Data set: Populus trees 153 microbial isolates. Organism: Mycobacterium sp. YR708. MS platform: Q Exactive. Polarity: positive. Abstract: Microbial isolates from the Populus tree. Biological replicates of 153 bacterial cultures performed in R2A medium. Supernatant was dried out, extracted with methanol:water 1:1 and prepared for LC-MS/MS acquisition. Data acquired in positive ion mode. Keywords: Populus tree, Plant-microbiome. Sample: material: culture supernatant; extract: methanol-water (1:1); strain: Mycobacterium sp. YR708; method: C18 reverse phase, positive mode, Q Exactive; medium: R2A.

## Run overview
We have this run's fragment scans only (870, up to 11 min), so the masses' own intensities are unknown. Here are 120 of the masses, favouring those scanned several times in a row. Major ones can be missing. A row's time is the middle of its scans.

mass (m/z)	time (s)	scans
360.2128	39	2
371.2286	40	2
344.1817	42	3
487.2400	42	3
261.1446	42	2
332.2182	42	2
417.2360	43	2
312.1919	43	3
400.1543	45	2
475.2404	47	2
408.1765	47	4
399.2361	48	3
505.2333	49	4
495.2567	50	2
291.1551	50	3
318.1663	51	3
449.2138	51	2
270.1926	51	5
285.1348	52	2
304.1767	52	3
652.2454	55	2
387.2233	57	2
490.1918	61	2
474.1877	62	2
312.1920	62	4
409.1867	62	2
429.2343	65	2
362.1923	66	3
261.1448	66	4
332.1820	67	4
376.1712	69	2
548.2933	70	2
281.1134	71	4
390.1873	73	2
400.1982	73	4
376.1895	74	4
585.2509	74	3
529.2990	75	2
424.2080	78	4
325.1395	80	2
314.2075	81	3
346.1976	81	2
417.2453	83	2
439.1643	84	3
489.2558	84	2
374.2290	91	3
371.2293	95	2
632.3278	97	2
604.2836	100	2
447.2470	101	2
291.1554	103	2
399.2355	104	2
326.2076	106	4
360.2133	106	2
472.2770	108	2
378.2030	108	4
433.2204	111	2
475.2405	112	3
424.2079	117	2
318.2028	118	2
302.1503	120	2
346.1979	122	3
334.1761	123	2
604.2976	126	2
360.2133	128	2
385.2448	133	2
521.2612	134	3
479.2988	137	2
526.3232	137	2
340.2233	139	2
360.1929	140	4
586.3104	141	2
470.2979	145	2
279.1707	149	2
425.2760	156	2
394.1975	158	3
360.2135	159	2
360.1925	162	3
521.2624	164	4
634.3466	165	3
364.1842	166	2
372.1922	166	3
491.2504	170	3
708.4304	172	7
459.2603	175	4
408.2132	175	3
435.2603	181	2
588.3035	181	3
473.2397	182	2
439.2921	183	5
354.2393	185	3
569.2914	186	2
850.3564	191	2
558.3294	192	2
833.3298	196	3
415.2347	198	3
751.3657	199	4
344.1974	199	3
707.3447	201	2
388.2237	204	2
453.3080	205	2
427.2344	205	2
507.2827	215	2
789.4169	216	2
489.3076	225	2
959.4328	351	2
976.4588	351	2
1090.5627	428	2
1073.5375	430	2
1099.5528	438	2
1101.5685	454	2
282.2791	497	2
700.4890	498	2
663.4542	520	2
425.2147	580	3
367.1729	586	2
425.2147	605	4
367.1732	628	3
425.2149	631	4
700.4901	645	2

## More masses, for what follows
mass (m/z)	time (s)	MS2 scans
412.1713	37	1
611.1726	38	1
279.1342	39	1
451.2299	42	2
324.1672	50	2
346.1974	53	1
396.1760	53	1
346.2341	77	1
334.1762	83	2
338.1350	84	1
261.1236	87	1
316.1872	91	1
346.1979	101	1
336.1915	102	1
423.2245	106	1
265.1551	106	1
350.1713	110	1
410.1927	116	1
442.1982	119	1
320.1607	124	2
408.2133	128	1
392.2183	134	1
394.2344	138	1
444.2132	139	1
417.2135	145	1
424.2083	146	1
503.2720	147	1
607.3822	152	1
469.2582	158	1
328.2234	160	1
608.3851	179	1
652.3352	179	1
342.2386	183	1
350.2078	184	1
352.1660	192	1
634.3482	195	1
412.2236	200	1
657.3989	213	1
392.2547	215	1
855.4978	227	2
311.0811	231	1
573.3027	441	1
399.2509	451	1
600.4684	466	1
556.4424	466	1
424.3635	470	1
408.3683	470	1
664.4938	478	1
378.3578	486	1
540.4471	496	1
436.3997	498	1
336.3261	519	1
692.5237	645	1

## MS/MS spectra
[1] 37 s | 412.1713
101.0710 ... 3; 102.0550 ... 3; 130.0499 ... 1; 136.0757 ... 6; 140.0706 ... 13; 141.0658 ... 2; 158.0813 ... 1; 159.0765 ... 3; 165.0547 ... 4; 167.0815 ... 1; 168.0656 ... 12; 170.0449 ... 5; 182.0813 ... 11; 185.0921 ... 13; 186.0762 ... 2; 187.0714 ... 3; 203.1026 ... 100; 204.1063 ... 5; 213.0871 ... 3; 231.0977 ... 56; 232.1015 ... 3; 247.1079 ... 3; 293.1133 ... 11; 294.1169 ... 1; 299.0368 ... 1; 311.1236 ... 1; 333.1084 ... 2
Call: Tentatively Thr-Glu-Tyr, CC(O)C(N)C(=O)NC(CCC(=O)O)C(=O)NC(Cc1ccc(O)cc1)C(=O)O or a related isomer (C18H25N3O8, [M+H]+).
Peak formulas, by exact mass:
- m/z 136.0757 C8H10NO+
- m/z 140.0706 C7H10NO2+
- m/z 165.0547 C9H9O3+
- m/z 168.0656 C8H10NO3+
- m/z 170.0449 C7H8NO4+
- m/z 182.0813 C9H12NO3+
- m/z 185.0921 C8H13N2O3+
- m/z 203.1026 C8H15N2O4+
- m/z 231.0977 C9H15N2O5+
- m/z 293.1133 C14H17N2O5+
Possible structures for C18H25N3O8 [M+H]+ (probability):
- Thr-Glu-Tyr, CC(O)C(N)C(=O)NC(CCC(=O)O)C(=O)NC(Cc1ccc(O)cc1)C(=O)O 25%
- other 75%

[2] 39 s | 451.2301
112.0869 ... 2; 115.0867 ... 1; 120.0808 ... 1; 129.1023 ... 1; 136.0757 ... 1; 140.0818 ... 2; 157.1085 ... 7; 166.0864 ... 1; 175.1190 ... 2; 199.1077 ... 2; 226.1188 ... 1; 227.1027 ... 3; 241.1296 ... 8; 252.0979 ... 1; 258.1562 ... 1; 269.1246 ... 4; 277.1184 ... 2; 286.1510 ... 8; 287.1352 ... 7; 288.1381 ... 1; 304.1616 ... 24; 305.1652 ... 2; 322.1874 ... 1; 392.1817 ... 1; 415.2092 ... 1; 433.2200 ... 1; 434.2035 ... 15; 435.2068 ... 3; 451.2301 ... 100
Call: Tentatively Arg-Glu-Phe, NC(N)=NCCCC(N)C(=O)NC(CCC(=O)O)C(=O)NC(Cc1ccccc1)C(=O)O or a related isomer (C20H30N6O6, [M+H]+).
Peak formulas, by exact mass:
- m/z 112.0869 C5H10N3+
- m/z 115.0867 C5H11N2O+
- m/z 140.0818 C6H10N3O+
- m/z 157.1085 C6H13N4O+
- m/z 166.0864 C9H12NO2+
- m/z 175.1190 C6H15N4O2+
- m/z 199.1077 C9H15N2O3+
- m/z 226.1188 C10H16N3O3+
- m/z 227.1027 C10H15N2O4+
- m/z 241.1296 C10H17N4O3+
- m/z 258.1562 C10H20N5O3+
- m/z 269.1246 C11H17N4O4+
- m/z 277.1184 C14H17N2O4+
- m/z 286.1510 C11H20N5O4+
- m/z 287.1352 C11H19N4O5+
- m/z 304.1616 C11H22N5O5+
- m/z 392.1817 C19H26N3O6+ loss of CH5N3
- m/z 434.2035 C20H28N5O6+ loss of NH3
- m/z 451.2301 precursor
Possible structures for C20H30N6O6 [M+H]+ (probability):
- Arg-Glu-Phe, NC(N)=NCCCC(N)C(=O)NC(CCC(=O)O)C(=O)NC(Cc1ccccc1)C(=O)O 22%
- other 78%

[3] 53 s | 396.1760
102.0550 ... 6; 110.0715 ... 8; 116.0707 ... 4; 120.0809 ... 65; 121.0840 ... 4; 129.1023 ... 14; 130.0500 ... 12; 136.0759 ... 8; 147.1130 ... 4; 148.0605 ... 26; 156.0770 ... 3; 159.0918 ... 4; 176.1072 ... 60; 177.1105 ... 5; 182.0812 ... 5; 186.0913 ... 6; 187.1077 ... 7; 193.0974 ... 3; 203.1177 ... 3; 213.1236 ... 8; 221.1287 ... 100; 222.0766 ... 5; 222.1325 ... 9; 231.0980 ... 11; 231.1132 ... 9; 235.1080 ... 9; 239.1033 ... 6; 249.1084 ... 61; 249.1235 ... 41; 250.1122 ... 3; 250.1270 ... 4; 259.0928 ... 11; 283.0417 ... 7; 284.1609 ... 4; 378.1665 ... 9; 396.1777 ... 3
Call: Tentatively Phe-Thr-Glu, CC(O)C(NC(=O)C(N)Cc1ccccc1)C(=O)NC(CCC(=O)O)C(=O)O or a related isomer (C18H25N3O7, [M+H]+).
Peak formulas, by exact mass:
- m/z 102.0550 C4H8NO2+
- m/z 110.0715 C5H8N3+
- m/z 130.0500 C5H8NO3+
- m/z 136.0759 C8H10NO+
- m/z 148.0605 C5H10NO4+
- m/z 159.0918 C10H11N2+
- m/z 176.1072 C11H14NO+
- m/z 182.0812 C9H12NO3+
- m/z 186.0913 C12H12NO+
- m/z 187.1077 C8H15N2O3+
- m/z 213.1236 C10H17N2O3+
- m/z 221.1287 C12H17N2O2+
- m/z 222.0766 C11H12NO4+
- m/z 231.0980 C9H15N2O5+
- m/z 231.1132 C13H15N2O2+
- m/z 235.1080 C12H15N2O3+
- m/z 239.1033 C11H15N2O4+
- m/z 249.1084 C9H17N2O6+
- m/z 249.1235 C13H17N2O3+
- m/z 259.0928 C10H15N2O6+
- m/z 378.1665 C18H24N3O6+ loss of H2O
- m/z 396.1777 precursor
Possible structures for C18H25N3O7 [M+H]+ (probability):
- Phe-Thr-Glu, CC(O)C(NC(=O)C(N)Cc1ccccc1)C(=O)NC(CCC(=O)O)C(=O)O 35%
- other 65%

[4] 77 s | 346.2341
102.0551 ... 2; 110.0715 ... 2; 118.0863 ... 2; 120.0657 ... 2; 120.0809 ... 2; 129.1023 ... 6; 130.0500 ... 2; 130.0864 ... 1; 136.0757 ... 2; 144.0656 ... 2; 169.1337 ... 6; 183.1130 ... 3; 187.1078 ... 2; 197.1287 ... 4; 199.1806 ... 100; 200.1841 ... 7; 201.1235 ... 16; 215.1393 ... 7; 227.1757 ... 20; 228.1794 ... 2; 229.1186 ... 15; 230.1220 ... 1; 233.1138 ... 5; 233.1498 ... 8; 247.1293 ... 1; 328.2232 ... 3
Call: Tentatively Leu-Thr-Ile, CCC(C)C(NC(=O)C(NC(=O)C(N)CC(C)C)C(C)O)C(=O)O or a related isomer (C16H31N3O5, [M+H]+). Likely class: Polypeptides.
Peak formulas, by exact mass:
- m/z 169.1337 C9H17N2O+
- m/z 199.1806 C11H23N2O+
- m/z 201.1235 C9H17N2O3+
- m/z 215.1393 C10H19N2O3+
- m/z 227.1757 C12H23N2O2+
- m/z 229.1186 C10H17N2O4+
- m/z 233.1138 C9H17N2O5+
- m/z 233.1498 C10H21N2O4+

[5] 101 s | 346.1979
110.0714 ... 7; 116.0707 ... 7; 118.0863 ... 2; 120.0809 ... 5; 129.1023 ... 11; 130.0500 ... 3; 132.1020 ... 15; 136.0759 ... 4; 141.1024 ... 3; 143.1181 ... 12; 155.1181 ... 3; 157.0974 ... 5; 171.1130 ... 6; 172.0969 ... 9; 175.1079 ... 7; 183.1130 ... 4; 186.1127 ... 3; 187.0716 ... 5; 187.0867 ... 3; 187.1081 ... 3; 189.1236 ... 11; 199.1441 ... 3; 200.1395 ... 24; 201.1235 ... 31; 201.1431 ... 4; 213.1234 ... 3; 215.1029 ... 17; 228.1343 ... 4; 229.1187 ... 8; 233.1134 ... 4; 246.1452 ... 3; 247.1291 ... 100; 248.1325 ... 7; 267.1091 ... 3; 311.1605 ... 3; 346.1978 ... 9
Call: Tentatively Ile-Asp-Val, CCC(C)C(N)C(=O)NC(CC(=O)O)C(=O)NC(C(=O)O)C(C)C or a related isomer (C15H27N3O6, [M+H]+). Likely class: Polypeptides.
Peak formulas, by exact mass:
- m/z 110.0714 C5H8N3+
- m/z 116.0707 C5H10NO2+
- m/z 132.1020 C6H14NO2+
- m/z 136.0759 C8H10NO+
- m/z 143.1181 C7H15N2O+
- m/z 157.0974 C7H13N2O2+
- m/z 171.1130 C8H15N2O2+
- m/z 172.0969 C8H14NO3+
- m/z 175.1079 C7H15N2O3+
- m/z 183.1130 C9H15N2O2+
- m/z 187.0716 C7H11N2O4+
- m/z 189.1236 C8H17N2O3+
- m/z 200.1395 C9H18N3O2+
- m/z 201.1235 C9H17N2O3+
- m/z 215.1029 C9H15N2O4+
- m/z 228.1343 C10H18N3O3+
- m/z 229.1187 C10H17N2O4+
- m/z 233.1134 C9H17N2O5+
- m/z 247.1291 C10H19N2O5+ loss of C5H9NO
- m/z 346.1978 precursor

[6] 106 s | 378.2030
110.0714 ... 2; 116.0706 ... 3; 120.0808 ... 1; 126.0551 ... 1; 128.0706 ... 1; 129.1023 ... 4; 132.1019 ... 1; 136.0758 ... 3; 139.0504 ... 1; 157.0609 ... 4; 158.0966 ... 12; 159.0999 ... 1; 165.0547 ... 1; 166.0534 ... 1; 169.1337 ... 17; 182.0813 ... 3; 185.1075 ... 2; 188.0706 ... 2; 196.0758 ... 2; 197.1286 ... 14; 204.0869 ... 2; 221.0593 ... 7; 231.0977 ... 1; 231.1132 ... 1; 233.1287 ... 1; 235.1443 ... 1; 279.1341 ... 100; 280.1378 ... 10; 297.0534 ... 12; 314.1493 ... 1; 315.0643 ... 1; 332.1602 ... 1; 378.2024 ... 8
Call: Tentatively Val-Pro-Tyr, CC(C)C(N)C(=O)N1CCCC1C(=O)NC(Cc1ccc(O)cc1)C(=O)O or a related isomer (C19H27N3O5, [M+H]+). Likely class: Carboxylic acids and derivatives.
Peak formulas, by exact mass:
- m/z 158.0966 C11H12N+
- m/z 169.1337 C9H17N2O+
- m/z 197.1286 C10H17N2O2+
- m/z 279.1341 C14H19N2O4+ loss of C5H9NO
- m/z 378.2024 precursor

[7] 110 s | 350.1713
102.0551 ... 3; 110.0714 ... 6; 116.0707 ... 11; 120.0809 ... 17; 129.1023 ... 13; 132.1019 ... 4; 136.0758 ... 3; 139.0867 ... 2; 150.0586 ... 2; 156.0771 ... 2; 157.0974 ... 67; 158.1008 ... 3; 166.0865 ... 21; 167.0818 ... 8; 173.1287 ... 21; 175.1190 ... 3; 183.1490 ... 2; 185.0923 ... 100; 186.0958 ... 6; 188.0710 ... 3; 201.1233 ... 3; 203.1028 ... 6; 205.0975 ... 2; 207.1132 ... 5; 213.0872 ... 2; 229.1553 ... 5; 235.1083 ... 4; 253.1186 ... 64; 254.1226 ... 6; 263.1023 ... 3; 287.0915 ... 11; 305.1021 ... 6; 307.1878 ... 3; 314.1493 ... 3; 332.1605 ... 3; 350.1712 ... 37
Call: Tentatively Pro-Ser-Phe, O=C(O)C(Cc1ccccc1)NC(=O)C(CO)NC(=O)C1CCCN1 or a related isomer (C17H23N3O5, [M+H]+).
Peak formulas, by exact mass:
- m/z 110.0714 C5H8N3+
- m/z 116.0707 C5H10NO2+
- m/z 157.0974 C7H13N2O2+
- m/z 166.0865 C9H12NO2+
- m/z 167.0818 C8H11N2O2+
- m/z 173.1287 C8H17N2O2+
- m/z 185.0923 C8H13N2O3+
- m/z 203.1028 C8H15N2O4+
- m/z 207.1132 C11H15N2O2+
- m/z 229.1553 C11H21N2O3+
- m/z 235.1083 C12H15N2O3+
- m/z 253.1186 C12H17N2O4+ loss of C5H7NO
- m/z 350.1712 precursor

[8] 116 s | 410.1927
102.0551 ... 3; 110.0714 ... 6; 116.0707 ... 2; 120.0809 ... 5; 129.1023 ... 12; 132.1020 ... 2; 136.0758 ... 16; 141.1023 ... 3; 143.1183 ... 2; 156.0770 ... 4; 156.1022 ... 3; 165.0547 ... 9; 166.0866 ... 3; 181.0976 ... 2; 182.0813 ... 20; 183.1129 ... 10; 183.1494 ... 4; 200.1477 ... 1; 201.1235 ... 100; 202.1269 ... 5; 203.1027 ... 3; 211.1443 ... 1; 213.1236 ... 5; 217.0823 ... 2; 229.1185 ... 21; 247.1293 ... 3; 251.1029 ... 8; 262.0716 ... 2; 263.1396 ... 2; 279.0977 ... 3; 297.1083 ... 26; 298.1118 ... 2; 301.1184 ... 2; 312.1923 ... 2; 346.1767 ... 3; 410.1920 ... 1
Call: Tentatively Ile-Asp-Tyr, CCC(C)C(N)C(=O)NC(CC(=O)O)C(=O)NC(Cc1ccc(O)cc1)C(=O)O or a related isomer (C19H27N3O7, [M+H]+). Likely class: Polypeptides.
Peak formulas, by exact mass:
- m/z 110.0714 C5H8N3+
- m/z 136.0758 C8H10NO+
- m/z 156.0770 C6H10N3O2+
- m/z 165.0547 C9H9O3+
- m/z 182.0813 C9H12NO3+
- m/z 183.1129 C9H15N2O2+
- m/z 183.1494 C10H19N2O+
- m/z 201.1235 C9H17N2O3+
- m/z 213.1236 C10H17N2O3+
- m/z 229.1185 C10H17N2O4+
- m/z 251.1029 C12H15N2O4+
- m/z 297.1083 C13H17N2O6+
- m/z 410.1920 precursor

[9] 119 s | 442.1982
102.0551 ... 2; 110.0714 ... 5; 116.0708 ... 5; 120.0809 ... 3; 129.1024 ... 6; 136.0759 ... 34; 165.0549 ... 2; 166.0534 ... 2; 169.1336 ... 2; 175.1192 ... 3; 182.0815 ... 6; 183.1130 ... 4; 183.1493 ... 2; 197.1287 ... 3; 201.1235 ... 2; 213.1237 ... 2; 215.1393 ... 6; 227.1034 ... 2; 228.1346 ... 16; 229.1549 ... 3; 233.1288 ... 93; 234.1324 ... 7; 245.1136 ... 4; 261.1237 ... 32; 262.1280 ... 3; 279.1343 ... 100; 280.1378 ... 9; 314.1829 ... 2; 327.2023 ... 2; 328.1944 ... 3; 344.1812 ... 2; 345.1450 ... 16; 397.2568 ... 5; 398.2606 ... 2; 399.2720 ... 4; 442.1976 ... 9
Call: Tentatively Pro-Tyr-Tyr, O=C(O)C(Cc1ccc(O)cc1)NC(=O)C(Cc1ccc(O)cc1)NC(=O)C1CCCN1 or a related isomer (C23H27N3O6, [M+H]+).
Peak formulas, by exact mass:
- m/z 110.0714 C5H8N3+
- m/z 116.0708 C5H10NO2+
- m/z 136.0759 C8H10NO+
- m/z 182.0815 C9H12NO3+
- m/z 183.1130 C9H15N2O2+
- m/z 215.1393 C10H19N2O3+
- m/z 228.1346 C10H18N3O3+
- m/z 233.1288 C13H17N2O2+
- m/z 261.1237 C14H17N2O3+
- m/z 279.1343 C14H19N2O4+
- m/z 345.1450 C18H21N2O5+ loss of C5H7NO
- m/z 442.1976 precursor
Possible structures for C23H27N3O6 [M+H]+ (probability):
- Pro-Tyr-Tyr, O=C(O)C(Cc1ccc(O)cc1)NC(=O)C(Cc1ccc(O)cc1)NC(=O)C1CCCN1 38%
- other 62%

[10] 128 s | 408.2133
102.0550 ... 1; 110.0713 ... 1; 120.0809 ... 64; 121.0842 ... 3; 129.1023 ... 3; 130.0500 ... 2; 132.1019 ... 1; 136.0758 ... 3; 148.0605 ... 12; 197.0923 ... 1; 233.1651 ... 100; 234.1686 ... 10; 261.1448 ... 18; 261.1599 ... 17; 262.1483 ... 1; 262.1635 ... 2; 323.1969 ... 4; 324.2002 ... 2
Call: Tentatively Phe-Leu-Glu, CC(C)CC(NC(=O)C(N)Cc1ccccc1)C(=O)NC(CCC(=O)O)C(=O)O or a related isomer (C20H29N3O6, [M+H]+).
Peak formulas, by exact mass:
- m/z 148.0605 C5H10NO4+
- m/z 233.1651 C14H21N2O+
- m/z 261.1448 C11H21N2O5+
- m/z 261.1599 C15H21N2O2+
Possible structures for C20H29N3O6 [M+H]+ (probability):
- Phe-Leu-Glu, CC(C)CC(NC(=O)C(N)Cc1ccccc1)C(=O)NC(CCC(=O)O)C(=O)O 16%
- Phe-Ile-Glu, CCC(C)C(NC(=O)C(N)Cc1ccccc1)C(=O)NC(CCC(=O)O)C(=O)O 11%
- Ile-Phe-Glu, CCC(C)C(N)C(=O)NC(Cc1ccccc1)C(=O)NC(CCC(=O)O)C(=O)O 3%
- other 70%

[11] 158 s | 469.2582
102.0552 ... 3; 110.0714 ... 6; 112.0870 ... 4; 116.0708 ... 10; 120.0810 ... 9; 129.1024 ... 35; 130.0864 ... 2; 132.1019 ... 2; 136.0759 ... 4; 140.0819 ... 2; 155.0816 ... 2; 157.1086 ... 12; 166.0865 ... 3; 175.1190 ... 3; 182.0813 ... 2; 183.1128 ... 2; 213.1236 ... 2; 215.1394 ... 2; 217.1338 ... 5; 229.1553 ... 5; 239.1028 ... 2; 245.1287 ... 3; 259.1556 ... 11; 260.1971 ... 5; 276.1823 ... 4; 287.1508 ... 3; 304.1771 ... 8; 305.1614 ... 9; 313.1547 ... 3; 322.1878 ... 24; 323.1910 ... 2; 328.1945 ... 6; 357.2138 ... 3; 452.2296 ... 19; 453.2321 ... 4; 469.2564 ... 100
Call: Tentatively Arg-Phe-Phe, NC(N)=NCCCC(N)C(=O)NC(Cc1ccccc1)C(=O)NC(Cc1ccccc1)C(=O)O or a related isomer (C24H32N6O4, [M+H]+). Likely class: Polypeptides.
Peak formulas, by exact mass:
- m/z 102.0552 C4H8NO2+
- m/z 110.0714 C5H8N3+
- m/z 112.0870 C5H10N3+
- m/z 116.0708 C5H10NO2+
- m/z 130.0864 C6H12NO2+
- m/z 132.1019 C6H14NO2+
- m/z 136.0759 C8H10NO+
- m/z 140.0819 C6H10N3O+
- m/z 155.0816 C7H11N2O2+
- m/z 157.1086 C6H13N4O+
- m/z 166.0865 C9H12NO2+
- m/z 175.1190 C6H15N4O2+
- m/z 182.0813 C9H12NO3+
- m/z 183.1128 C9H15N2O2+
- m/z 213.1236 C10H17N2O3+
- m/z 215.1394 C10H19N2O3+
- m/z 217.1338 C13H17N2O+
- m/z 229.1553 C11H21N2O3+
- m/z 239.1028 C11H15N2O4+
- m/z 245.1287 C14H17N2O2+
- m/z 259.1556 C14H19N4O+
- m/z 260.1971 C12H26N3O3+
- m/z 276.1823 C14H22N5O+
- m/z 287.1508 C15H19N4O2+
- m/z 304.1771 C15H22N5O2+
- m/z 305.1614 C15H21N4O3+
- m/z 313.1547 C18H21N2O3+
- m/z 322.1878 C15H24N5O3+
- m/z 452.2296 C24H30N5O4+ loss of NH3
- m/z 469.2564 precursor
Possible structures for C24H32N6O4 [M+H]+ (probability):
- Arg-Phe-Phe, NC(N)=NCCCC(N)C(=O)NC(Cc1ccccc1)C(=O)NC(Cc1ccccc1)C(=O)O 39%
- Phe-Arg-Phe, NC(N)=NCCCC(NC(=O)C(N)Cc1ccccc1)C(=O)NC(Cc1ccccc1)C(=O)O 5%
- other 56%

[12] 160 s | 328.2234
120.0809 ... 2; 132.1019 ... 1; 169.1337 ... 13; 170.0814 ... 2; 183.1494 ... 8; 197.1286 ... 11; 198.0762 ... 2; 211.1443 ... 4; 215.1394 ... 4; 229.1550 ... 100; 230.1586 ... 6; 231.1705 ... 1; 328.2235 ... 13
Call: Tentatively Diprotin B, CC(C)CC(NC(=O)C1CCCN1C(=O)C(N)C(C)C)C(=O)O or a related isomer (C16H29N3O4, [M+H]+).
Peak formulas, by exact mass:
- m/z 169.1337 C9H17N2O+
- m/z 183.1494 C10H19N2O+
- m/z 197.1286 C10H17N2O2+
- m/z 229.1550 C11H21N2O3+ loss of C5H9NO
- m/z 328.2235 precursor
Possible structures for C16H29N3O4 [M+H]+ (probability):
- Diprotin B, CC(C)CC(NC(=O)C1CCCN1C(=O)C(N)C(C)C)C(=O)O 31%
- CCC(C)C(NC(=O)C1CCCN1C(=O)C(N)C(C)C)C(=O)O 31%
- other 38%

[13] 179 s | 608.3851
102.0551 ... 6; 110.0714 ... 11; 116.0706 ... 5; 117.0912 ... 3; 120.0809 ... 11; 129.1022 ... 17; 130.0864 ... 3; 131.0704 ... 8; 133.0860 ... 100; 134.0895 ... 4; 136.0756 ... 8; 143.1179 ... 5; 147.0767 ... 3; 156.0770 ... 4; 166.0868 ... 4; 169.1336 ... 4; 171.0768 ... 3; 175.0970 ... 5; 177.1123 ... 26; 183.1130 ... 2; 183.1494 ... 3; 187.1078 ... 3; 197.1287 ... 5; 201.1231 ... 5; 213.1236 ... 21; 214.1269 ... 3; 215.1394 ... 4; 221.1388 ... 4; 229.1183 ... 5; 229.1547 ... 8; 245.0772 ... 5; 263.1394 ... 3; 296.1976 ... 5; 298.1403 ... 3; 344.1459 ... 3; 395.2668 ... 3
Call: [M+NH4]+ of C26H54O14, probably HO-PEG13-OH, OCCOCCOCCOCCOCCOCCOCCOCCOCCOCCOCCOCCOCCO. Likely class: Organooxygen compounds.
Peak formulas, by exact mass:
- m/z 131.0704 C6H11O3+
- m/z 133.0860 C6H13O3+ (piece *CCOCCOCCO)
- m/z 175.0970 C8H15O4+
- m/z 177.1123 C8H17O4+ (piece *CCOCCOCCOCCO)
Possible structures for C26H54O14 [M+NH4]+ (probability):
- HO-PEG13-OH, OCCOCCOCCOCCOCCOCCOCCOCCOCCOCCOCCOCCOCCO 83%
- other 17%

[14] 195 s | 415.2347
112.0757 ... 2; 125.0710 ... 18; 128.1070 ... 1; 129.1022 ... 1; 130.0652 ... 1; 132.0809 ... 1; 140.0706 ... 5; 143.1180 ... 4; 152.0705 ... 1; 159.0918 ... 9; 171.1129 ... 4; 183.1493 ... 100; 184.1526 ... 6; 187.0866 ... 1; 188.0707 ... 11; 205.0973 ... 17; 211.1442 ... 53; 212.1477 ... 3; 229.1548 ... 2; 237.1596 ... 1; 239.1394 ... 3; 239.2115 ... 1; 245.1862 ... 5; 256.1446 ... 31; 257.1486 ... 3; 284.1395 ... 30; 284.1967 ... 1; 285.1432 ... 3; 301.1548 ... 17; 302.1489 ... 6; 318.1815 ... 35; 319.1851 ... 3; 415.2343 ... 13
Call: Tentatively CCC(C)C(NC(=O)C(Cc1c[nH]c2ccccc12)NC(=O)C1CCCN1)C(=O)O or a related isomer (C22H30N4O4, [M+H]+). Likely class: Carboxylic acids and derivatives.
Peak formulas, by exact mass:
- m/z 125.0710 C6H9N2O+
- m/z 140.0706 C7H10NO2+
- m/z 159.0918 C10H11N2+
- m/z 183.1493 C10H19N2O+
- m/z 188.0707 C11H10NO2+
- m/z 205.0973 C11H13N2O2+
- m/z 211.1442 C11H19N2O2+
- m/z 245.1862 C12H25N2O3+
- m/z 256.1446 C15H18N3O+
- m/z 284.1395 C16H18N3O2+
- m/z 301.1548 C17H21N2O3+
- m/z 318.1815 C17H24N3O3+ loss of C5H7NO
- m/z 415.2343 precursor

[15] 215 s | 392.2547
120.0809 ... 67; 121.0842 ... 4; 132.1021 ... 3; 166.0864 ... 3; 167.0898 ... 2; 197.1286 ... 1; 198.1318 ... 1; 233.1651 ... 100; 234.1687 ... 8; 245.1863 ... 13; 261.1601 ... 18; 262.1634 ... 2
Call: Tentatively Phe-Leu-Leu, CC(C)CC(NC(=O)C(CC(C)C)NC(=O)C(N)Cc1ccccc1)C(=O)O or a related isomer (C21H33N3O4, [M+H]+). Likely class: Polypeptides.
Peak formulas, by exact mass:
- m/z 233.1651 C14H21N2O+
- m/z 245.1863 C12H25N2O3+
- m/z 261.1601 C15H21N2O2+
Possible structures for C21H33N3O4 [M+H]+ (probability):
- Phe-Leu-Leu, CC(C)CC(NC(=O)C(CC(C)C)NC(=O)C(N)Cc1ccccc1)C(=O)O 34%
- Phe-Leu-Ile, CCC(C)C(NC(=O)C(CC(C)C)NC(=O)C(N)Cc1ccccc1)C(=O)O 14%
- Phe-Ile-Leu, CCC(C)C(NC(=O)C(N)Cc1ccccc1)C(=O)NC(CC(C)C)C(=O)O 8%
- Phe-Ile-Ile, CCC(C)C(NC(=O)C(NC(=O)C(N)Cc1ccccc1)C(C)CC)C(=O)O 5%
- other 39%

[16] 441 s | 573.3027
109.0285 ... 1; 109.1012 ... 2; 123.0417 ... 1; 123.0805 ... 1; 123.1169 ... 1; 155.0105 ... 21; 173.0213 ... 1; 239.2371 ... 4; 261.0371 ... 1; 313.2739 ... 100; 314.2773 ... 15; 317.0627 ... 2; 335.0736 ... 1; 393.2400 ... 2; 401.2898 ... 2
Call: Likely the lipid LPI 16:0 (C25H49O12P, [M+H]+).
Peak formulas, by exact mass:
- m/z 155.0105 C3H8O5P+
- m/z 313.2739 C19H37O3+

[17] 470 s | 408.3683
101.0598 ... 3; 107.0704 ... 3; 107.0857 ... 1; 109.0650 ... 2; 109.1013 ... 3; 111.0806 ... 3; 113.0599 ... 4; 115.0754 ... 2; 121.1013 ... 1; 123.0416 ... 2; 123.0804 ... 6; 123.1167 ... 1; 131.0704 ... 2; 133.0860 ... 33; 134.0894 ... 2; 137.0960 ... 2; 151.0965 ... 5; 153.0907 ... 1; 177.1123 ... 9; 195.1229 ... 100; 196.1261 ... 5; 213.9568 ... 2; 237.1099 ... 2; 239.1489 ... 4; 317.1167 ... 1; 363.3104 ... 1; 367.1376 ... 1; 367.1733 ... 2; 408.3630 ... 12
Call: Tentatively 2-[2-[2-(2-tetradecoxyethoxy)ethoxy]ethoxy]ethanol, CCCCCCCCCCCCCCOCCOCCOCCOCCO or a related isomer (C22H46O5, [M+NH4]+).
Peak formulas, by exact mass:
- m/z 113.0599 C6H9O2+
- m/z 123.0804 C8H11O+
- m/z 151.0965 C6H15O4+
- m/z 195.1229 C8H19O5+

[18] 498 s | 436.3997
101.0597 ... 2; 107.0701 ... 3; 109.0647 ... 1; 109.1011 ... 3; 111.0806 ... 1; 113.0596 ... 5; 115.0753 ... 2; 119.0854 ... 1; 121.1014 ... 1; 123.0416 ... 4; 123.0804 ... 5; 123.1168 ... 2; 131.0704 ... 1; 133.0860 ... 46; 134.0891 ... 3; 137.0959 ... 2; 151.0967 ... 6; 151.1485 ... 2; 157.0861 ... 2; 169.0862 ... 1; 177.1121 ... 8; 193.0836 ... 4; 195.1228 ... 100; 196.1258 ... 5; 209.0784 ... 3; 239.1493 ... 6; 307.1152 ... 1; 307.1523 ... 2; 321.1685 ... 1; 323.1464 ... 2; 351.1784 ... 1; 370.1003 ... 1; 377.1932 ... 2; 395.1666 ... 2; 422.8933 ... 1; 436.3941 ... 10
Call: Tentatively 2-[2-[2-(2-hexadecoxyethoxy)ethoxy]ethoxy]ethanol, CCCCCCCCCCCCCCCCOCCOCCOCCOCCO or a related isomer (C24H50O5, [M+NH4]+). Likely class: Organooxygen compounds.
Peak formulas, by exact mass:
- m/z 113.0596 C6H9O2+
- m/z 123.0804 C8H11O+
- m/z 151.0967 C6H15O4+
- m/z 195.1228 C8H19O5+

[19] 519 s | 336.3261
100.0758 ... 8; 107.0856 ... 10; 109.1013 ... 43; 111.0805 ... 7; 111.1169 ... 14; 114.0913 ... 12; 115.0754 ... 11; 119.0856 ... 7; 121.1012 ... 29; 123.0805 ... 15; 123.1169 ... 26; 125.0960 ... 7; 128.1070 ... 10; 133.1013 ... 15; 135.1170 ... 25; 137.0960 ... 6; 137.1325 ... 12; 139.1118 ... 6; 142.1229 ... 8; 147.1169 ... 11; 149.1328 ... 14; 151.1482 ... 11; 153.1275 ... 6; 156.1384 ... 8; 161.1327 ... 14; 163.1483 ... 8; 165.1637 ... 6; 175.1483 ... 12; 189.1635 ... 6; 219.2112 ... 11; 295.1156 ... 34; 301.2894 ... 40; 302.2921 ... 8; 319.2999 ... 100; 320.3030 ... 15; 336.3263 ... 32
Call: Tentatively the lipid FA 22:2 amide (C22H41NO, [M+H]+).
Peak formulas, by exact mass:
- m/z 100.0758 C5H10NO+
- m/z 107.0856 C8H11+
- m/z 109.1013 C8H13+
- m/z 111.0805 C7H11O+
- m/z 111.1169 C8H15+
- m/z 114.0913 C6H12NO+
- m/z 119.0856 C9H11+
- m/z 121.1012 C9H13+
- m/z 123.0805 C8H11O+
- m/z 123.1169 C9H15+
- m/z 125.0960 C8H13O+
- m/z 128.1070 C7H14NO+
- m/z 133.1013 C10H13+
- m/z 135.1170 C10H15+
- m/z 137.0960 C9H13O+
- m/z 137.1325 C10H17+
- m/z 139.1118 C9H15O+
- m/z 142.1229 C8H16NO+
- m/z 147.1169 C11H15+
- m/z 149.1328 C11H17+
- m/z 151.1482 C11H19+
- m/z 153.1275 C10H17O+
- m/z 156.1384 C9H18NO+
- m/z 161.1327 C12H17+
- m/z 163.1483 C12H19+
- m/z 165.1637 C12H21+
- m/z 175.1483 C13H19+
- m/z 219.2112 C16H27+
- m/z 301.2894 C22H37+ loss of H2O + NH3
- m/z 319.2999 C22H39O+ loss of NH3
- m/z 336.3263 precursor

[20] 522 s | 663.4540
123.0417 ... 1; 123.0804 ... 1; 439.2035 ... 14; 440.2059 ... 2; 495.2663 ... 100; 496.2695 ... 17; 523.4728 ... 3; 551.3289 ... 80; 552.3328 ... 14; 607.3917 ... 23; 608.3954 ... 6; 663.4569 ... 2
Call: [M+H]+ of C42H63O4P, probably Tris(2,4-di-tert-butylphenyl)phosphate, CC(C)(C)c1ccc(OP(=O)(Oc2ccc(C(C)(C)C)cc2C(C)(C)C)Oc2ccc(C(C)(C)C)cc2C(C)(C)C)c(C(C)(C)C)c1. Likely class: Organic phosphoric acids and derivatives.
Peak formulas, by exact mass:
- m/z 439.2035 C26H32O4P+
- m/z 495.2663 C30H40O4P+
- m/z 551.3289 C34H48O4P+
- m/z 607.3917 C38H56O4P+ loss of C4H8
- m/z 663.4569 precursor
Possible structures for C42H63O4P [M+H]+ (probability):
- Tris(2,4-di-tert-butylphenyl)phosphate, CC(C)(C)c1ccc(OP(=O)(Oc2ccc(C(C)(C)C)cc2C(C)(C)C)Oc2ccc(C(C)(C)C)cc2C(C)(C)C)c(C(C)(C)C)c1 83%
- other 17%

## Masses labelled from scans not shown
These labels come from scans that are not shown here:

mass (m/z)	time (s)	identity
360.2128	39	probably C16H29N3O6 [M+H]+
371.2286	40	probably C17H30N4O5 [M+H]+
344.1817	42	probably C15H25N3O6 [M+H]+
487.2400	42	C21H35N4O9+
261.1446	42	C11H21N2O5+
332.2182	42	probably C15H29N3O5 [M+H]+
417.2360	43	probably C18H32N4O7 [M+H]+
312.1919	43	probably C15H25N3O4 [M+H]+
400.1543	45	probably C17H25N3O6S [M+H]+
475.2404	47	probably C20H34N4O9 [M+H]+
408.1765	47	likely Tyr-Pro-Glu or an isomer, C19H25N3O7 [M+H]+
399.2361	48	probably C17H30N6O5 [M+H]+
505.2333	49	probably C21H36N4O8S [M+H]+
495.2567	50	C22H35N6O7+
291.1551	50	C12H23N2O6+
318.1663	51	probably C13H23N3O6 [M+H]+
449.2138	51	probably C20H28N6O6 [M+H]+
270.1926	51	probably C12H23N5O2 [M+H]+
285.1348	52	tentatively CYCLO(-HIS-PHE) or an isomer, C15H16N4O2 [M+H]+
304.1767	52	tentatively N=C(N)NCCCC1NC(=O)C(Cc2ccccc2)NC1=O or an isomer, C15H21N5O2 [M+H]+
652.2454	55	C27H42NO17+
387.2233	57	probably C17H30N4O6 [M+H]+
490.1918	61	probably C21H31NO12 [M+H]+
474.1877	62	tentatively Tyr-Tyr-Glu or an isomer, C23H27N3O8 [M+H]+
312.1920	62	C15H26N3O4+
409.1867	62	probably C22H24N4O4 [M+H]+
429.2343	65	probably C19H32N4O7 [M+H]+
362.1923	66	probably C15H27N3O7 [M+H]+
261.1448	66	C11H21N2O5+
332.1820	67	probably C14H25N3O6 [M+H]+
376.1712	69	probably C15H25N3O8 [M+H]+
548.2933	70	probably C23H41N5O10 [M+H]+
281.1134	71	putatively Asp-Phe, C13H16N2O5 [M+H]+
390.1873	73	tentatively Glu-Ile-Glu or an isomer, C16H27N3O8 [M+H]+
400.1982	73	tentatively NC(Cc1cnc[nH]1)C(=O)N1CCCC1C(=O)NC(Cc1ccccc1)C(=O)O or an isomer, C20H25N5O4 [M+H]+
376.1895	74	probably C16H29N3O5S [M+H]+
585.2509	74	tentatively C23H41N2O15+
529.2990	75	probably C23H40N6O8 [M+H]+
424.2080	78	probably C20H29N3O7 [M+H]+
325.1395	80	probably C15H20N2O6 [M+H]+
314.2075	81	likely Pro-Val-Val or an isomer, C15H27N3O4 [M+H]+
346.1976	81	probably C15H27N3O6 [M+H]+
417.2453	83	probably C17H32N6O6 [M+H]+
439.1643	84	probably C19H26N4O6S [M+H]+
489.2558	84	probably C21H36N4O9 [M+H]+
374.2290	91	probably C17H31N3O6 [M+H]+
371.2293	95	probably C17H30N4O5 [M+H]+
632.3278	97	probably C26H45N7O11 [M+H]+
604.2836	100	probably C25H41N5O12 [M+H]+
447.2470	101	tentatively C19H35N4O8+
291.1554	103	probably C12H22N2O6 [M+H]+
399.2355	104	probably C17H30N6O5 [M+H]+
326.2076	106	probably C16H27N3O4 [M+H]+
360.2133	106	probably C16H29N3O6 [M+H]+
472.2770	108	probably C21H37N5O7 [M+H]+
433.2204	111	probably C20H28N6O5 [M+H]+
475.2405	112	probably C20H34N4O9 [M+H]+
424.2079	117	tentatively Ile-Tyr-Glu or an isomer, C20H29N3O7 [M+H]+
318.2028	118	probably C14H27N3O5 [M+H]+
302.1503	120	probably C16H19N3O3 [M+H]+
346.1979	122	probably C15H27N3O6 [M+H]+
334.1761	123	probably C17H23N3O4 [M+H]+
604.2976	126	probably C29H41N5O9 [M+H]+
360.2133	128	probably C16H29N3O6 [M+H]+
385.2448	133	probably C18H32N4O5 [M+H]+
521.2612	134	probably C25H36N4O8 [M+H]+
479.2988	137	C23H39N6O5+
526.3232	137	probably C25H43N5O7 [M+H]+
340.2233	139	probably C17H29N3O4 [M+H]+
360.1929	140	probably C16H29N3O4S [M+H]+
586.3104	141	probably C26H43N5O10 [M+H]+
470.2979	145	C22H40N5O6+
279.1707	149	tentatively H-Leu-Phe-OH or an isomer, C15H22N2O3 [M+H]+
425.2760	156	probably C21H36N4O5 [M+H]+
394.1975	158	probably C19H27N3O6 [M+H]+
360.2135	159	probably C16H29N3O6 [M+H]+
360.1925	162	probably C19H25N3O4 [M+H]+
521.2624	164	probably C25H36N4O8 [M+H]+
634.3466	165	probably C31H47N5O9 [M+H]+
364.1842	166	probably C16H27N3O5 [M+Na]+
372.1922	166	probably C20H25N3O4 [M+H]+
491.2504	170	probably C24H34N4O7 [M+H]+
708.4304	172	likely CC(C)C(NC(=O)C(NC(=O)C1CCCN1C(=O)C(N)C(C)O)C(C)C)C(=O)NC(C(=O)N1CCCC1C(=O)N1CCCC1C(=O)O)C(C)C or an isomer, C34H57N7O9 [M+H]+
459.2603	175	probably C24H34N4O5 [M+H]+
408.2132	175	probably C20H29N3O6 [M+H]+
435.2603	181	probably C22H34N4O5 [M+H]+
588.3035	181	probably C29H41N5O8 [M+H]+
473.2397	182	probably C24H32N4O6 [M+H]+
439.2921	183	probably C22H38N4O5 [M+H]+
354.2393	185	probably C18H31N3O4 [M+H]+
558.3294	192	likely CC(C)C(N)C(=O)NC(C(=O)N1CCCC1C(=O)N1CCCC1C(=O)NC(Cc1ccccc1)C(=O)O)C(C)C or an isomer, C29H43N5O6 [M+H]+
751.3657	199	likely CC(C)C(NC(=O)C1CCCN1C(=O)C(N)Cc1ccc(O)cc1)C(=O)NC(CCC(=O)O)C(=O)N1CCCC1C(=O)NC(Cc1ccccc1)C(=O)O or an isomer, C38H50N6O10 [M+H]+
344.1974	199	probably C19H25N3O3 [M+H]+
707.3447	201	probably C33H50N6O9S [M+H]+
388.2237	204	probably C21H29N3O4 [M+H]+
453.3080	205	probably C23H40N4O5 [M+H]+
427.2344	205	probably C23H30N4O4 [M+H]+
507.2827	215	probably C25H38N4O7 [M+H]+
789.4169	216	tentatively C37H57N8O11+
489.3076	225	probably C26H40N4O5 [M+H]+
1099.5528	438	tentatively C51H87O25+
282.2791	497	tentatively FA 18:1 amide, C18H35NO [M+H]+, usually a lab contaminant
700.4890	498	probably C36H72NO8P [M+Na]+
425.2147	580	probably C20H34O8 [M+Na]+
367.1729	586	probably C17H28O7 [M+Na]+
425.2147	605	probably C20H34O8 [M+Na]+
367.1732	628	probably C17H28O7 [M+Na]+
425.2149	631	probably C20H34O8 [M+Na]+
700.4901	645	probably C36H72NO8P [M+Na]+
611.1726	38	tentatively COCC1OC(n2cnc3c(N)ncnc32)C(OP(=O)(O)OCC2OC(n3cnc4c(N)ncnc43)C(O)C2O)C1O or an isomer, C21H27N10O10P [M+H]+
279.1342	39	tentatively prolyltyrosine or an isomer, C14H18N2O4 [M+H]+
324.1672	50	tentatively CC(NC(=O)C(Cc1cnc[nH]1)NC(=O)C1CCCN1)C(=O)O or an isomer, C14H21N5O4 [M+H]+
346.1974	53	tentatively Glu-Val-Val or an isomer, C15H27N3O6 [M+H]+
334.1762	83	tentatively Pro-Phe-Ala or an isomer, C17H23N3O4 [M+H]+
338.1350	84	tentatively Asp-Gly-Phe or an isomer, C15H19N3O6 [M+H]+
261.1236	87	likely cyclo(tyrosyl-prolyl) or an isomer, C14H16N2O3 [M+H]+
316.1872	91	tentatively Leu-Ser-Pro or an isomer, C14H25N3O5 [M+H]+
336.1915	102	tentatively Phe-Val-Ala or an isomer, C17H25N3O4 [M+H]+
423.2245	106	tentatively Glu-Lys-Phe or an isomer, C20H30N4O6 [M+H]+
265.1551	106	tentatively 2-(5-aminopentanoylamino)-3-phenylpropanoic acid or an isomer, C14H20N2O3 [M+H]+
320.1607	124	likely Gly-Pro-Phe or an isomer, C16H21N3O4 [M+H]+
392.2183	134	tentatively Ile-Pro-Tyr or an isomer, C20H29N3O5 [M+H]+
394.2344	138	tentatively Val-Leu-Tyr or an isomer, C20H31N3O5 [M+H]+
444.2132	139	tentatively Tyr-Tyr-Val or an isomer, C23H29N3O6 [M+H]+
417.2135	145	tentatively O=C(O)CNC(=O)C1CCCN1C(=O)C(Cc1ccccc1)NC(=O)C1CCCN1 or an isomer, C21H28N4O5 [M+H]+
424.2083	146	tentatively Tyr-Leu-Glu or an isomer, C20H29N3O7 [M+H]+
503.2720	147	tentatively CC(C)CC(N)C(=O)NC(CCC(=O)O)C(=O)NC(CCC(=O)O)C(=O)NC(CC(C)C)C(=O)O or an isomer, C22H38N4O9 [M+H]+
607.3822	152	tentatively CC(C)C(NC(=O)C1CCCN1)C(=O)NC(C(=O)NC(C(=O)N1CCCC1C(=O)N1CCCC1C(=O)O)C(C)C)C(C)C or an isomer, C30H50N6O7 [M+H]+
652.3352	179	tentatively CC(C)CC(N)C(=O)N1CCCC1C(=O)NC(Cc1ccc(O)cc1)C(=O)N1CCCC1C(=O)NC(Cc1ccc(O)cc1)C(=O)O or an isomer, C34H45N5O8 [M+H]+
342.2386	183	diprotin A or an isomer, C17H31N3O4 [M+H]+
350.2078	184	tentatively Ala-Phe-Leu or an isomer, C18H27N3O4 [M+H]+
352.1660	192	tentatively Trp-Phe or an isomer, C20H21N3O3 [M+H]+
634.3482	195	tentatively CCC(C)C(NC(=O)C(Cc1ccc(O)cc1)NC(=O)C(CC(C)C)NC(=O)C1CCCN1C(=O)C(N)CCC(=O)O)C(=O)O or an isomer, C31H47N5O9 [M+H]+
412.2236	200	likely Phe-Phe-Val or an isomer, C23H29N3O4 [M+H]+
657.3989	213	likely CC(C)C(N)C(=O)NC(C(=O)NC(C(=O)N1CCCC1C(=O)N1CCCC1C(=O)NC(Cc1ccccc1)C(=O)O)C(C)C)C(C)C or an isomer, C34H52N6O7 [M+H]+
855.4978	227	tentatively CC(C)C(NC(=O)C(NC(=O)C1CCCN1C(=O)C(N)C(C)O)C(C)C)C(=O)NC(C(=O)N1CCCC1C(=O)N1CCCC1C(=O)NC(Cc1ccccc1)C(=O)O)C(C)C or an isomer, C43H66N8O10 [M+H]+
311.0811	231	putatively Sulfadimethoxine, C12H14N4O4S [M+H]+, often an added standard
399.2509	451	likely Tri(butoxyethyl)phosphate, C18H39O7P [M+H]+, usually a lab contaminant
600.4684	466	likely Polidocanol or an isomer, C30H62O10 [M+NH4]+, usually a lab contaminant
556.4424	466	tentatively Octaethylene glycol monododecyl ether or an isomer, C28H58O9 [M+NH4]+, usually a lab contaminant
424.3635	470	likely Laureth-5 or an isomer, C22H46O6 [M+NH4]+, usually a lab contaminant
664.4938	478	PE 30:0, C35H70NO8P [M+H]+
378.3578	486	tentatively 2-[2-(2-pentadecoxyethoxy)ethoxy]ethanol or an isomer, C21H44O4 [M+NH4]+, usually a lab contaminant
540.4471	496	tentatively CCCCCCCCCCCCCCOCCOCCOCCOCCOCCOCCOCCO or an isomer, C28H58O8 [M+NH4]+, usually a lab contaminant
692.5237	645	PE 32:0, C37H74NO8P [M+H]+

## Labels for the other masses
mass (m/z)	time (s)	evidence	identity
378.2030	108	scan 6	tentatively Val-Pro-Tyr or an isomer, C19H27N3O5 [M+H]+
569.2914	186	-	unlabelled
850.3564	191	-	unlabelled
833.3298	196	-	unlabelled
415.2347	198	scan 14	tentatively CCC(C)C(NC(=O)C(Cc1c[nH]c2ccccc12)NC(=O)C1CCCN1)C(=O)O or an isomer, C22H30N4O4 [M+H]+
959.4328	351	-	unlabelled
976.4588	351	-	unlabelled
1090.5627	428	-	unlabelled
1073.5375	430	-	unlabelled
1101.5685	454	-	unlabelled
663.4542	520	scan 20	likely Tris(2,4-di-tert-butylphenyl)phosphate, C42H63O4P [M+H]+, usually a lab contaminant
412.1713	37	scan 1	tentatively Thr-Glu-Tyr or an isomer, C18H25N3O8 [M+H]+
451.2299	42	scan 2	tentatively Arg-Glu-Phe or an isomer, C20H30N6O6 [M+H]+
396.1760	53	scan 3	tentatively Phe-Thr-Glu or an isomer, C18H25N3O7 [M+H]+
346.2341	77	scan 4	tentatively Leu-Thr-Ile or an isomer, C16H31N3O5 [M+H]+
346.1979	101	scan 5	tentatively Ile-Asp-Val or an isomer, C15H27N3O6 [M+H]+
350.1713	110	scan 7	tentatively Pro-Ser-Phe or an isomer, C17H23N3O5 [M+H]+
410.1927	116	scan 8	tentatively Ile-Asp-Tyr or an isomer, C19H27N3O7 [M+H]+
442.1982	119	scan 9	tentatively Pro-Tyr-Tyr or an isomer, C23H27N3O6 [M+H]+
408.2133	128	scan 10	tentatively Phe-Leu-Glu or an isomer, C20H29N3O6 [M+H]+
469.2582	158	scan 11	tentatively Arg-Phe-Phe or an isomer, C24H32N6O4 [M+H]+
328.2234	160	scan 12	tentatively Diprotin B or an isomer, C16H29N3O4 [M+H]+
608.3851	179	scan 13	likely HO-PEG13-OH, C26H54O14 [M+NH4]+, usually a lab contaminant
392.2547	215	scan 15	tentatively Phe-Leu-Leu or an isomer, C21H33N3O4 [M+H]+
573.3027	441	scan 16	likely LPI 16:0, C25H49O12P [M+H]+
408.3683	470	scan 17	tentatively 2-[2-[2-(2-tetradecoxyethoxy)ethoxy]ethoxy]ethanol or an isomer, C22H46O5 [M+NH4]+, usually a lab contaminant
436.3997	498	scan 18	tentatively 2-[2-[2-(2-hexadecoxyethoxy)ethoxy]ethoxy]ethanol or an isomer, C24H50O5 [M+NH4]+, usually a lab contaminant
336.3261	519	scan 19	tentatively FA 22:2 amide, C22H41NO [M+H]+, usually a lab contaminant

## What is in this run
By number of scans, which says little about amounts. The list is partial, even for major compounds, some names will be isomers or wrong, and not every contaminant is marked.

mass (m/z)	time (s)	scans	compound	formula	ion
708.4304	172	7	likely CC(C)C(NC(=O)C(NC(=O)C1CCCN1C(=O)C(N)C(C)O)C(C)C)C(=O)NC(C(=O)N1CCCC1C(=O)N1CCCC1C(=O)O)C(C)C or an isomer	C34H57N7O9	[M+H]+
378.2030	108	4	tentatively Val-Pro-Tyr or an isomer	C19H27N3O5	[M+H]+
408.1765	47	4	likely Tyr-Pro-Glu or an isomer	C19H25N3O7	[M+H]+
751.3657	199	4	likely CC(C)C(NC(=O)C1CCCN1C(=O)C(N)Cc1ccc(O)cc1)C(=O)NC(CCC(=O)O)C(=O)N1CCCC1C(=O)NC(Cc1ccccc1)C(=O)O or an isomer	C38H50N6O10	[M+H]+
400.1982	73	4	tentatively NC(Cc1cnc[nH]1)C(=O)N1CCCC1C(=O)NC(Cc1ccccc1)C(=O)O or an isomer	C20H25N5O4	[M+H]+
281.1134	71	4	putatively Asp-Phe	C13H16N2O5	[M+H]+
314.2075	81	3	likely Pro-Val-Val or an isomer	C15H27N3O4	[M+H]+
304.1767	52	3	tentatively N=C(N)NCCCC1NC(=O)C(Cc2ccccc2)NC1=O or an isomer	C15H21N5O2	[M+H]+
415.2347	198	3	tentatively CCC(C)C(NC(=O)C(Cc1c[nH]c2ccccc12)NC(=O)C1CCCN1)C(=O)O or an isomer	C22H30N4O4	[M+H]+
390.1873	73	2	tentatively Glu-Ile-Glu or an isomer	C16H27N3O8	[M+H]+
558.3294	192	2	likely CC(C)C(N)C(=O)NC(C(=O)N1CCCC1C(=O)N1CCCC1C(=O)NC(Cc1ccccc1)C(=O)O)C(C)C or an isomer	C29H43N5O6	[M+H]+
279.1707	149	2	tentatively H-Leu-Phe-OH or an isomer	C15H22N2O3	[M+H]+
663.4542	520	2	likely Tris(2,4-di-tert-butylphenyl)phosphate, usually a lab contaminant	C42H63O4P	[M+H]+
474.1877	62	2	tentatively Tyr-Tyr-Glu or an isomer	C23H27N3O8	[M+H]+
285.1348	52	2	tentatively CYCLO(-HIS-PHE) or an isomer	C15H16N4O2	[M+H]+
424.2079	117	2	tentatively Ile-Tyr-Glu or an isomer	C20H29N3O7	[M+H]+
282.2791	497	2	tentatively FA 18:1 amide, usually a lab contaminant	C18H35NO	[M+H]+
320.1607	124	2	likely Gly-Pro-Phe or an isomer	C16H21N3O4	[M+H]+
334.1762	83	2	tentatively Pro-Phe-Ala or an isomer	C17H23N3O4	[M+H]+
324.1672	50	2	tentatively CC(NC(=O)C(Cc1cnc[nH]1)NC(=O)C1CCCN1)C(=O)O or an isomer	C14H21N5O4	[M+H]+
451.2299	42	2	tentatively Arg-Glu-Phe or an isomer	C20H30N6O6	[M+H]+
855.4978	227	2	tentatively CC(C)C(NC(=O)C(NC(=O)C1CCCN1C(=O)C(N)C(C)O)C(C)C)C(=O)NC(C(=O)N1CCCC1C(=O)N1CCCC1C(=O)NC(Cc1ccccc1)C(=O)O)C(C)C or an isomer	C43H66N8O10	[M+H]+
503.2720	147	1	tentatively CC(C)CC(N)C(=O)NC(CCC(=O)O)C(=O)NC(CCC(=O)O)C(=O)NC(CC(C)C)C(=O)O or an isomer	C22H38N4O9	[M+H]+
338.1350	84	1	tentatively Asp-Gly-Phe or an isomer	C15H19N3O6	[M+H]+
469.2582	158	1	tentatively Arg-Phe-Phe or an isomer	C24H32N6O4	[M+H]+
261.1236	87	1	likely cyclo(tyrosyl-prolyl) or an isomer	C14H16N2O3	[M+H]+
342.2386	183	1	diprotin A or an isomer	C17H31N3O4	[M+H]+
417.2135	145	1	tentatively O=C(O)CNC(=O)C1CCCN1C(=O)C(Cc1ccccc1)NC(=O)C1CCCN1 or an isomer	C21H28N4O5	[M+H]+
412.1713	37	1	tentatively Thr-Glu-Tyr or an isomer	C18H25N3O8	[M+H]+
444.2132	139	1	tentatively Tyr-Tyr-Val or an isomer	C23H29N3O6	[M+H]+
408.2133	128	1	tentatively Phe-Leu-Glu or an isomer	C20H29N3O6	[M+H]+
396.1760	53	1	tentatively Phe-Thr-Glu or an isomer	C18H25N3O7	[M+H]+
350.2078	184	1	tentatively Ala-Phe-Leu or an isomer	C18H27N3O4	[M+H]+
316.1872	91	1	tentatively Leu-Ser-Pro or an isomer	C14H25N3O5	[M+H]+
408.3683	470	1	tentatively 2-[2-[2-(2-tetradecoxyethoxy)ethoxy]ethoxy]ethanol or an isomer, usually a lab contaminant	C22H46O5	[M+NH4]+
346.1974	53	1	tentatively Glu-Val-Val or an isomer	C15H27N3O6	[M+H]+
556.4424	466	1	tentatively Octaethylene glycol monododecyl ether or an isomer, usually a lab contaminant	C28H58O9	[M+NH4]+
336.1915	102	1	tentatively Phe-Val-Ala or an isomer	C17H25N3O4	[M+H]+
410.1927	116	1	tentatively Ile-Asp-Tyr or an isomer	C19H27N3O7	[M+H]+
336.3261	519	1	tentatively FA 22:2 amide, usually a lab contaminant	C22H41NO	[M+H]+
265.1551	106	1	tentatively 2-(5-aminopentanoylamino)-3-phenylpropanoic acid or an isomer	C14H20N2O3	[M+H]+
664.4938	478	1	PE 30:0	C35H70NO8P	[M+H]+
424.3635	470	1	likely Laureth-5 or an isomer, usually a lab contaminant	C22H46O6	[M+NH4]+
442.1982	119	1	tentatively Pro-Tyr-Tyr or an isomer	C23H27N3O6	[M+H]+
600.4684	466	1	likely Polidocanol or an isomer, usually a lab contaminant	C30H62O10	[M+NH4]+
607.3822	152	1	tentatively CC(C)C(NC(=O)C1CCCN1)C(=O)NC(C(=O)NC(C(=O)N1CCCC1C(=O)N1CCCC1C(=O)O)C(C)C)C(C)C or an isomer	C30H50N6O7	[M+H]+
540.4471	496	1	tentatively CCCCCCCCCCCCCCOCCOCCOCCOCCOCCOCCOCCO or an isomer, usually a lab contaminant	C28H58O8	[M+NH4]+
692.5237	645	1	PE 32:0	C37H74NO8P	[M+H]+
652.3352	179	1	tentatively CC(C)CC(N)C(=O)N1CCCC1C(=O)NC(Cc1ccc(O)cc1)C(=O)N1CCCC1C(=O)NC(Cc1ccc(O)cc1)C(=O)O or an isomer	C34H45N5O8	[M+H]+
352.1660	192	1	tentatively Trp-Phe or an isomer	C20H21N3O3	[M+H]+
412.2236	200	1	likely Phe-Phe-Val or an isomer	C23H29N3O4	[M+H]+
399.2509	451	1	likely Tri(butoxyethyl)phosphate, usually a lab contaminant	C18H39O7P	[M+H]+
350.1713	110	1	tentatively Pro-Ser-Phe or an isomer	C17H23N3O5	[M+H]+
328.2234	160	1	tentatively Diprotin B or an isomer	C16H29N3O4	[M+H]+
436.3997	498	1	tentatively 2-[2-[2-(2-hexadecoxyethoxy)ethoxy]ethoxy]ethanol or an isomer, usually a lab contaminant	C24H50O5	[M+NH4]+
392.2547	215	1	tentatively Phe-Leu-Leu or an isomer	C21H33N3O4	[M+H]+
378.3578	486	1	tentatively 2-[2-(2-pentadecoxyethoxy)ethoxy]ethanol or an isomer, usually a lab contaminant	C21H44O4	[M+NH4]+
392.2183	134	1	tentatively Ile-Pro-Tyr or an isomer	C20H29N3O5	[M+H]+
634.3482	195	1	tentatively CCC(C)C(NC(=O)C(Cc1ccc(O)cc1)NC(=O)C(CC(C)C)NC(=O)C1CCCN1C(=O)C(N)CCC(=O)O)C(=O)O or an isomer	C31H47N5O9	[M+H]+
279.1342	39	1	tentatively prolyltyrosine or an isomer	C14H18N2O4	[M+H]+
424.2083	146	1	tentatively Tyr-Leu-Glu or an isomer	C20H29N3O7	[M+H]+
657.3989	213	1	likely CC(C)C(N)C(=O)NC(C(=O)NC(C(=O)N1CCCC1C(=O)N1CCCC1C(=O)NC(Cc1ccccc1)C(=O)O)C(C)C)C(C)C or an isomer	C34H52N6O7	[M+H]+
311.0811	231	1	putatively Sulfadimethoxine, often an added standard	C12H14N4O4S	[M+H]+
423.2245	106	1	tentatively Glu-Lys-Phe or an isomer	C20H30N4O6	[M+H]+
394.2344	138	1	tentatively Val-Leu-Tyr or an isomer	C20H31N3O5	[M+H]+
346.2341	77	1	tentatively Leu-Thr-Ile or an isomer	C16H31N3O5	[M+H]+
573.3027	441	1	likely LPI 16:0	C25H49O12P	[M+H]+
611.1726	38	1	tentatively COCC1OC(n2cnc3c(N)ncnc32)C(OP(=O)(O)OCC2OC(n3cnc4c(N)ncnc43)C(O)C2O)C1O or an isomer	C21H27N10O10P	[M+H]+
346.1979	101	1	tentatively Ile-Asp-Val or an isomer	C15H27N3O6	[M+H]+
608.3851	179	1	likely HO-PEG13-OH, usually a lab contaminant	C26H54O14	[M+NH4]+